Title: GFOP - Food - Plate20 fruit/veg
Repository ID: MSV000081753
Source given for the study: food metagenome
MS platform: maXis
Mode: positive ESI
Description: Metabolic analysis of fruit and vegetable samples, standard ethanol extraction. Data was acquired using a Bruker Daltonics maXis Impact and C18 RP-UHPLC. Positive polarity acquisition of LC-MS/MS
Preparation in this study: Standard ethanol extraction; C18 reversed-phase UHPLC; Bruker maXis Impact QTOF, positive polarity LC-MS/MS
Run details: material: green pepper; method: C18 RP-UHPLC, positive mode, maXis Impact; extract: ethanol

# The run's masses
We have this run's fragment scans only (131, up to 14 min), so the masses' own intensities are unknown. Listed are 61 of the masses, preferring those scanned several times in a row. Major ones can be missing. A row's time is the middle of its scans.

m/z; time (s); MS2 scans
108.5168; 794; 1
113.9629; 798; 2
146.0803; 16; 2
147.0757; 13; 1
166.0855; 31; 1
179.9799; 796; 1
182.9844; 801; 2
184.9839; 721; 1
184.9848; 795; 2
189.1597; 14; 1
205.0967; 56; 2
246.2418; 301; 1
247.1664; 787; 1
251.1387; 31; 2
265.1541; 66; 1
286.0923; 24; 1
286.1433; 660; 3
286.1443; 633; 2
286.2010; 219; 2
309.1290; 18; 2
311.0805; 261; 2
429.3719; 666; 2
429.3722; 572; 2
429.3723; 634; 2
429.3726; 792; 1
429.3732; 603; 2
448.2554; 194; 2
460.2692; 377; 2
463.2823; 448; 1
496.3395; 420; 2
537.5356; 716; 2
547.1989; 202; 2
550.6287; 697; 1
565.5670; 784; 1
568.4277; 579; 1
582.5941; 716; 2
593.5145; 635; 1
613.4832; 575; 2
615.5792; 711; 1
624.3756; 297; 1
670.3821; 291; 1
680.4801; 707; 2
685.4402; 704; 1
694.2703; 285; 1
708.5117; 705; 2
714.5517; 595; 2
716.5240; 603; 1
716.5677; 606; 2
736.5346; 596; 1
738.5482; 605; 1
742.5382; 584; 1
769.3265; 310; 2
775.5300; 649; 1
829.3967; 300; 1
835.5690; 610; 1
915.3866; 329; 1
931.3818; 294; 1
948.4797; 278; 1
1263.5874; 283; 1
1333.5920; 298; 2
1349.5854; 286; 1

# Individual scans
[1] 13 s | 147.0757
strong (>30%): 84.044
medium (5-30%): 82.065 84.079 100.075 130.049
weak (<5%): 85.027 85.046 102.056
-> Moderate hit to Glutamine, N=C(O)CCC(N)C(=O)O; C5H10N2O3 as [M+H]+. The formula is firmer than the structure. Belongs to Organic acids and derivatives / Carboxylic acids and derivatives.
Peak formulas, by exact mass:
  130.049 C5H8NO3+
  102.056 C4H8NO2+
  84.044 C4H6NO+

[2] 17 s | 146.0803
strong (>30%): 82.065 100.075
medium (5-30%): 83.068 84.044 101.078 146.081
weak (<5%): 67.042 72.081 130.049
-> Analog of threonine (CC(O)C(N)C(=O)O); mass difference +26.0157, +C2H2. (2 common, 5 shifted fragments) Ion C6H12NO3+, neutral C6H11NO3. Most simply C2H2 more (two carbons and a double bond), position undetermined. The formula is firmer than the structure.
Peak formulas, by exact mass:
  146.081 C6H12NO3+ precursor
  100.075 C5H10NO+
  84.044 C4H6NO+
  82.065 C5H8N+
  72.081 C4H10N+

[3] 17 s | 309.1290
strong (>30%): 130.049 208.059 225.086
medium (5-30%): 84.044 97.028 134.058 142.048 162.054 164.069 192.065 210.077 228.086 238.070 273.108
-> Likely formula C11H20N2O8 ([M+H]+, ion C11H21N2O8+). Class: Carboxylic acids and derivatives.
Peak formulas, by exact mass:
  273.108 C11H17N2O6+
  238.070 C11H12NO5+
  228.086 C10H14NO5+
  225.086 C10H13N2O4+
  210.077 C10H12NO4+
  208.059 C10H10NO4+
  192.065 C10H10NO3+
  164.069 C9H10NO2+
  162.054 C9H8NO2+
  130.049 C5H8NO3+
  97.028 C5H5O2+
  84.044 C4H6NO+
Chance of each structure for C11H20N2O8 [M+H]+:
  NC(=O)CCC(NCC(=O)C(O)C(O)C(O)CO)C(=O)O: 0.45
  NC(=O)CCC(NC(C=O)C(O)C(O)C(O)CO)C(=O)O (in silico): 0.03
  other: 0.52

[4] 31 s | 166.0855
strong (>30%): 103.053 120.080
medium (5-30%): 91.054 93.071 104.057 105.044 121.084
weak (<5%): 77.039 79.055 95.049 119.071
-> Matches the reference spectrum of Phenylalanine. Formula C9H11NO2, ion [M+H]+, structure NC(Cc1ccccc1)C(=O)O. Class: Organic acids and derivatives > Carboxylic acids and derivatives.
Peak formulas, by exact mass:
  120.080 C8H10N+ phenylalanine immonium
  103.053 C8H7+
  95.049 C6H7O+
  93.071 C7H9+ (*Cc1ccccc1)
  91.054 C7H7+ benzyl/tropylium
  79.055 C6H7+ (*c1ccccc1)

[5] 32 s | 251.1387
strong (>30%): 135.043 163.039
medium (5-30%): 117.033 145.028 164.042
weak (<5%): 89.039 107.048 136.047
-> [M+H]+ of C13H18N2O3, probably Caffeoyl putrescin, NCCCCNC(=O)C=Cc1ccc(O)c(O)c1. Class: Cinnamic acids and derivatives.
Peak formulas, by exact mass:
  163.039 C9H7O3+ caffeoyl acylium
  135.043 C8H7O2+ (*C=Cc1ccc(O)c(O)c1)
  117.033 C8H5O+
  89.039 C7H5+
Chance of each structure for C13H18N2O3 [M+H]+:
  Caffeoyl putrescin, NCCCCNC(=O)C=Cc1ccc(O)c(O)c1: 0.88
  other: 0.12

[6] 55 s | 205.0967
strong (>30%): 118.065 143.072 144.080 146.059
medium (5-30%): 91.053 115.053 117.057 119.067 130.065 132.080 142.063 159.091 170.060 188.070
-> Tryptophan, C11H12N2O2, [M+H]+, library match (level 2). SMILES NC(Cc1c[nH]c2ccccc12)C(=O)O. Compound class: Indoles and derivatives.
Peak formulas, by exact mass:
  188.070 C11H10NO2+
  170.060 C11H8NO+
  159.091 C10H11N2+ tryptophan immonium
  146.059 C9H8NO+
  144.080 C10H10N+
  143.072 C10H9N+•
  132.080 C9H10N+ (*Cc1c[nH]c2ccccc12)
  130.065 C9H8N+ indolylmethyl (quinolinium)
  118.065 C8H8N+ (*c1c[nH]c2ccccc12)
  117.057 C8H7N+•

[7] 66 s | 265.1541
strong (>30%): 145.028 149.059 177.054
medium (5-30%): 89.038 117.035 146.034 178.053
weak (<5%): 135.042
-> C14H20N2O3, seen as [M+H]+. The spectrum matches Feruloylputrescine, COc1cc(C=CC(=O)NCCCCN)ccc1O (MSI level 2). Class: Cinnamic acids and derivatives.
Peak formulas, by exact mass:
  177.054 C10H9O3+ feruloyl acylium
  149.059 C9H9O2+ (*C=Cc1ccc(O)c(OC)c1)
  145.028 C9H5O2+
  89.038 C7H5+

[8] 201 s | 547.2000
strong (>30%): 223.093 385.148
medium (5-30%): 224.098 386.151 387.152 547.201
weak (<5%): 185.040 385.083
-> Likely formula C22H36O14 ([M+Na]+, ion C22H36NaO14+).
Peak formulas, by exact mass:
  547.201 C22H36NaO14+ precursor
  223.093 C10H16NaO4+

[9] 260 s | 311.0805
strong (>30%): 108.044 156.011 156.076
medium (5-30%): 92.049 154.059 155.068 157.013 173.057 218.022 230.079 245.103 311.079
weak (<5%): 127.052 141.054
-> [M+H]+ of C12H14N4O4S, probably Sulfadimethoxine, COc1cc(NS(=O)(=O)c2ccc(N)cc2)nc(OC)n1. Class: Benzene and substituted derivatives.
Peak formulas, by exact mass:
  311.079 C12H15N4O4S+ precursor
  245.103 C12H13N4O2+
  218.022 C6H8N3O4S+ (*S(=O)(=O)Nc1cc(OC)nc(OC)n1)
  173.057 C6H9N2O4+
  156.076 C6H10N3O2+ (*Nc1cc(OC)nc(OC)n1)
  156.011 C6H6NO2S+ (*S(=O)(=O)c1ccc(N)cc1)
  108.044 C6H6NO+
  92.049 C6H6N+ (*c1ccc(N)cc1)
Chance of each structure for C12H14N4O4S [M+H]+:
  Sulfadimethoxine, COc1cc(NS(=O)(=O)c2ccc(N)cc2)nc(OC)n1: 0.79
  sulphamoprine, COc1cc(OC)nc(NS(=O)(=O)c2ccc(N)cc2)n1: 0.09
  Sulfadoxine, COc1ncnc(NS(=O)(=O)c2ccc(N)cc2)c1OC: 0.05
  other: 0.07

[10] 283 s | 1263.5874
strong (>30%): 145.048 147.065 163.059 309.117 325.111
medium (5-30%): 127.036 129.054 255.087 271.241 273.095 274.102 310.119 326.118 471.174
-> Tentatively C=CC(C)(CCC=C(C)CCC=C(C)CCC=C(C)COC1OC(COC2OC(C)C(O)C(O)C2O)C(O)C(O)C1OC1OC(CO)C(O)C(O)C1O)OC1OC(CO)C(OC2OC(CO)C(O)C(O)C2O)C(O)C1OC1OC(CO)C(O)C(O)C1O or a related isomer (C56H94O31, [M+H]+). Class: Prenol lipids.
Peak formulas, by exact mass:
  325.111 C12H21O10+
  309.117 C12H21O9+
  273.095 C12H17O7+
  271.241 C20H31+
  255.087 C12H15O6+
  147.065 C6H11O4+
  145.048 C6H9O4+
  129.054 C6H9O3+

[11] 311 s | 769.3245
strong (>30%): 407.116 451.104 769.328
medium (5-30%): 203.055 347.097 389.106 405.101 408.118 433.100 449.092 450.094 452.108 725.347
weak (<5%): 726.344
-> Likely formula C35H54O17 ([M+Na]+, ion C35H54NaO17+).
Peak formulas, by exact mass:
  769.328 C35H54NaO17+ precursor
  451.104 C15H24NaO14+
  433.100 C17H21O13+
  203.055 C8H11O6+

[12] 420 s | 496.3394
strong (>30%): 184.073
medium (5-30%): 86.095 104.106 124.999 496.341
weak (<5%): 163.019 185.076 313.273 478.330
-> Fragments are those of a lysophosphatidylcholine. Mass fits LPC 16:0, C24H50NO7P, as [M+H]+.
Peak formulas, by exact mass:
  496.341 C24H51NO7P+ precursor
  313.273 C19H37O3+
  184.073 C5H15NO4P+
  124.999 C2H6O4P+
  104.106 C5H14NO+
  86.095 C5H12N+

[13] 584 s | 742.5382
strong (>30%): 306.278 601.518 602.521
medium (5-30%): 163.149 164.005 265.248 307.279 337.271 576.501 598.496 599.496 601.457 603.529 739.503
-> Fragments are those of a phosphatidylethanolamine. Mass fits PE 36:3, C41H76NO8P, as [M+H]+.
Peak formulas, by exact mass:
  601.518 C39H69O4+
  601.457 C34H66O6P+
  598.496 C35H69NO4P+
  576.501 C36H66NO4+
  337.271 C21H37O3+
  306.278 C20H36NO+
  163.149 C12H19+

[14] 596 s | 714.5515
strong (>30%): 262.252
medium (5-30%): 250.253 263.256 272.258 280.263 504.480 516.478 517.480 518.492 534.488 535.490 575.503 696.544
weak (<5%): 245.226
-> A weak lead: HexCer 34:2;O3, C40H75NO9, [M+H]+.
Peak formulas, by exact mass:
  696.544 C40H74NO8+
  575.503 C37H67O4+
  534.488 C34H64NO3+
  518.492 C34H64NO2+
  516.478 C34H62NO2+
  504.480 C33H62NO2+
  280.263 C18H34NO+
  272.258 C16H34NO2+
  262.252 C18H32N+
  250.253 C17H32N+
  245.226 C18H29+

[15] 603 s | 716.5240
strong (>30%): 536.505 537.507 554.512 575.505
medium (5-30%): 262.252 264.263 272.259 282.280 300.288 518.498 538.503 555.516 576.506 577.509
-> [M+H]+ of PE 34:2, C39H74NO8P (rule-based lipid annotation).
Peak formulas, by exact mass:
  575.505 C37H67O4+
  554.512 C34H68NO4+
  536.505 C34H66NO3+
  300.288 C18H38NO2+
  282.280 C18H36NO+
  272.259 C16H34NO2+
  262.252 C18H32N+

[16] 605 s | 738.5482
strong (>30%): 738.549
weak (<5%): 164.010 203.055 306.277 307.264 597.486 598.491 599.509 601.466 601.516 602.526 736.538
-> Likely the lipid HexCer 34:1;O3 (C40H77NO9, [M+Na]+). This ion alone may not settle the call.
Peak formulas, by exact mass:
  738.549 C40H77NNaO9+ precursor
  307.264 C20H35O2+
  203.055 C8H11O6+

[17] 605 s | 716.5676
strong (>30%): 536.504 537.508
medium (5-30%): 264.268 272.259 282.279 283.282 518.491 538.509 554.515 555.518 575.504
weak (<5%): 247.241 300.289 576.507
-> Comes out with scan 16, and the two masses fit one molecule, C40H77NO9, as [M+Na]+ there and [M+H]+ here. So this ion is probably C40H78NO9+.
Peak formulas, by exact mass:
  575.504 C37H67O4+
  554.515 C34H68NO4+
  536.504 C34H66NO3+
  518.491 C34H64NO2+
  300.289 C18H38NO2+
  282.279 C18H36NO+
  272.259 C16H34NO2+
  264.268 C18H34N+
  247.241 C18H31+

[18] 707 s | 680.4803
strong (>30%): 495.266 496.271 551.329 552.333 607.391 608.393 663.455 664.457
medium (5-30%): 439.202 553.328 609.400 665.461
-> [M+NH4]+ of C42H63O4P, probably Tris(2,4-di-tert-butylphenyl)phosphate, CC(C)(C)c1ccc(OP(=O)(Oc2ccc(C(C)(C)C)cc2C(C)(C)C)Oc2ccc(C(C)(C)C)cc2C(C)(C)C)c(C(C)(C)C)c1. Class: Organic phosphoric acids and derivatives.
Peak formulas, by exact mass:
  664.457 C42H65O4P+•
  663.455 C42H64O4P+
  607.391 C38H56O4P+
  553.328 C33H48NO4P+•
  552.333 C34H49O4P+•
  551.329 C34H48O4P+
  496.271 C30H41O4P+•
  495.266 C30H40O4P+
  439.202 C26H32O4P+
Chance of each structure for C42H63O4P [M+NH4]+:
  Tris(2,4-di-tert-butylphenyl)phosphate, CC(C)(C)c1ccc(OP(=O)(Oc2ccc(C(C)(C)C)cc2C(C)(C)C)Oc2ccc(C(C)(C)C)cc2C(C)(C)C)c(C(C)(C)C)c1: 0.80
  other: 0.20

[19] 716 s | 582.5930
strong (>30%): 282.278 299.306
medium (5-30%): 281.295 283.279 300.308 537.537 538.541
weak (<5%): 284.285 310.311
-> [M+NH4]+ of C36H72N2O2; probably N-[2-(hexadecanoylamino)ethyl]octadecanamide, CCCCCCCCCCCCCCCCCC(=O)NCCNC(=O)CCCCCCCCCCCCCCC or a near isomer.
Peak formulas, by exact mass:
  537.537 C34H69N2O2+
  299.306 C18H39N2O+
  282.278 C18H36NO+
  281.295 C18H37N2+

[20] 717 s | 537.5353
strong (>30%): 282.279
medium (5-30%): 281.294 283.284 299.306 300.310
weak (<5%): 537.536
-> Tentatively N-[2-(hexadecanoylamino)ethyl]hexadecanamide, CCCCCCCCCCCCCCCC(=O)NCCNC(=O)CCCCCCCCCCCCCCC or a related isomer (C34H68N2O2, [M+H]+). Class: Fatty Acyls.
Peak formulas, by exact mass:
  537.536 C34H69N2O2+ precursor
  299.306 C18H39N2O+
  282.279 C18H36NO+
  281.294 C18H37N2+

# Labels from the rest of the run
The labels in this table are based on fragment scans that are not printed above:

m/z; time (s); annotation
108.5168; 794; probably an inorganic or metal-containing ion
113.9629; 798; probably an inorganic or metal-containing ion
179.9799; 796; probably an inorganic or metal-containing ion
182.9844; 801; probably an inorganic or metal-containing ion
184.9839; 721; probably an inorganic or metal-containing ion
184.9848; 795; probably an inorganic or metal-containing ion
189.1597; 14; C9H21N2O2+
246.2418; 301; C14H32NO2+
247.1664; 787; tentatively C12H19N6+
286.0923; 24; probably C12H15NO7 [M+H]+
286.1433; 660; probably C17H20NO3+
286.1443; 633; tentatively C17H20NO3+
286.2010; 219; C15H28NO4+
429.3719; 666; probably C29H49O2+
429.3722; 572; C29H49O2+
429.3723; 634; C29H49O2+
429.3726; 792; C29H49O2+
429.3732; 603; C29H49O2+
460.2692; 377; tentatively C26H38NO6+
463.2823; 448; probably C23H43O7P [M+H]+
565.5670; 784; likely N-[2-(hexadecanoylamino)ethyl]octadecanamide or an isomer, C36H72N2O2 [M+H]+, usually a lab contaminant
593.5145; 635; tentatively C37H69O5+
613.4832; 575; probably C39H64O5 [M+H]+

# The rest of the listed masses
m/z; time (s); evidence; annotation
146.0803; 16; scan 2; C6H12NO3+
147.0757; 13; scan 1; tentatively Glutamine or an isomer, C5H10N2O3 [M+H]+
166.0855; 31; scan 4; putatively Phenylalanine, C9H11NO2 [M+H]+
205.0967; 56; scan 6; putatively Tryptophan, C11H12N2O2 [M+H]+
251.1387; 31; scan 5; likely Caffeoyl putrescin, C13H18N2O3 [M+H]+
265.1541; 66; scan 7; putatively Feruloylputrescine, C14H20N2O3 [M+H]+
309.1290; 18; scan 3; probably C11H20N2O8 [M+H]+
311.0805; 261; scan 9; likely Sulfadimethoxine, C12H14N4O4S [M+H]+, often an added standard
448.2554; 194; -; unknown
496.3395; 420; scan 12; LPC 16:0, C24H50NO7P [M+H]+
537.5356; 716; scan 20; tentatively N-[2-(hexadecanoylamino)ethyl]hexadecanamide or an isomer, C34H68N2O2 [M+H]+, usually a lab contaminant
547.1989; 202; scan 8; probably C22H36O14 [M+Na]+
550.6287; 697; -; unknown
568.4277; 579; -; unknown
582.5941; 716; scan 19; likely N-[2-(hexadecanoylamino)ethyl]octadecanamide or an isomer, C36H72N2O2 [M+NH4]+, usually a lab contaminant
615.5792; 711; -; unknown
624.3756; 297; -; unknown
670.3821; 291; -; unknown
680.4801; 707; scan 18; likely Tris(2,4-di-tert-butylphenyl)phosphate, C42H63O4P [M+NH4]+, usually a lab contaminant
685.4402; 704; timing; probably [M+Na]+ of the molecule that gives 680.4801 (likely Tris(2,4-di-tert-butylphenyl)phosphate), usually a lab contaminant
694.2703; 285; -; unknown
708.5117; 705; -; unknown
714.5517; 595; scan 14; tentatively HexCer 34:2;O3, C40H75NO9 [M+H]+
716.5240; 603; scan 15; PE 34:2, C39H74NO8P [M+H]+
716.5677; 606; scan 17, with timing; probably [M+H]+ of the molecule that gives 738.5482 (likely HexCer 34:1;O3)
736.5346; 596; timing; probably [M+Na]+ of the molecule that gives 714.5517 (tentatively HexCer 34:2;O3)
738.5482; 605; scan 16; likely HexCer 34:1;O3, C40H77NO9 [M+Na]+
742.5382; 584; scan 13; PE 36:3, C41H76NO8P [M+H]+
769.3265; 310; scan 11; probably C35H54O17 [M+Na]+
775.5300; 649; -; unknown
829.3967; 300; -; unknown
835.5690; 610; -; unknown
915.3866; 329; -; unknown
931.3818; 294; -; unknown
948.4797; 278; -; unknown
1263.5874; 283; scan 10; tentatively C=CC(C)(CCC=C(C)CCC=C(C)CCC=C(C)COC1OC(COC2OC(C)C(O)C(O)C2O)C(O)C(O)C1OC1OC(CO)C(O)C(O)C1O)OC1OC(CO)C(OC2OC(CO)C(O)C(O)C2O)C(O)C1OC1OC(CO)C(O)C(O)C1O or an isomer, C56H94O31 [M+H]+
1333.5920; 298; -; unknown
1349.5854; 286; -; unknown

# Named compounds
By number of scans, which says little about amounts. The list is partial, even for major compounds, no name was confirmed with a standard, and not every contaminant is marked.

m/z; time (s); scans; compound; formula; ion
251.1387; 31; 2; likely Caffeoyl putrescin; C13H18N2O3; [M+H]+
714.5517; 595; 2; tentatively HexCer 34:2;O3; C40H75NO9; [M+H]+
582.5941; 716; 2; likely N-[2-(hexadecanoylamino)ethyl]octadecanamide or an isomer, usually a lab contaminant; C36H72N2O2; [M+NH4]+
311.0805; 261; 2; likely Sulfadimethoxine, often an added standard; C12H14N4O4S; [M+H]+
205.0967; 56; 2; putatively Tryptophan; C11H12N2O2; [M+H]+
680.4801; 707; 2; likely Tris(2,4-di-tert-butylphenyl)phosphate, usually a lab contaminant; C42H63O4P; [M+NH4]+
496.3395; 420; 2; LPC 16:0; C24H50NO7P; [M+H]+
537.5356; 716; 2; tentatively N-[2-(hexadecanoylamino)ethyl]hexadecanamide or an isomer, usually a lab contaminant; C34H68N2O2; [M+H]+
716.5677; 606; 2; likely HexCer 34:1;O3; C40H77NO9; probably [M+H]+
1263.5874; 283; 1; tentatively C=CC(C)(CCC=C(C)CCC=C(C)CCC=C(C)COC1OC(COC2OC(C)C(O)C(O)C2O)C(O)C(O)C1OC1OC(CO)C(O)C(O)C1O)OC1OC(CO)C(OC2OC(CO)C(O)C(O)C2O)C(O)C1OC1OC(CO)C(O)C(O)C1O or an isomer; C56H94O31; [M+H]+
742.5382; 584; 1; PE 36:3; C41H76NO8P; [M+H]+
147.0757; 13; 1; tentatively Glutamine or an isomer; C5H10N2O3; [M+H]+
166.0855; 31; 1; putatively Phenylalanine; C9H11NO2; [M+H]+
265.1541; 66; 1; putatively Feruloylputrescine; C14H20N2O3; [M+H]+
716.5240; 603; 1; PE 34:2; C39H74NO8P; [M+H]+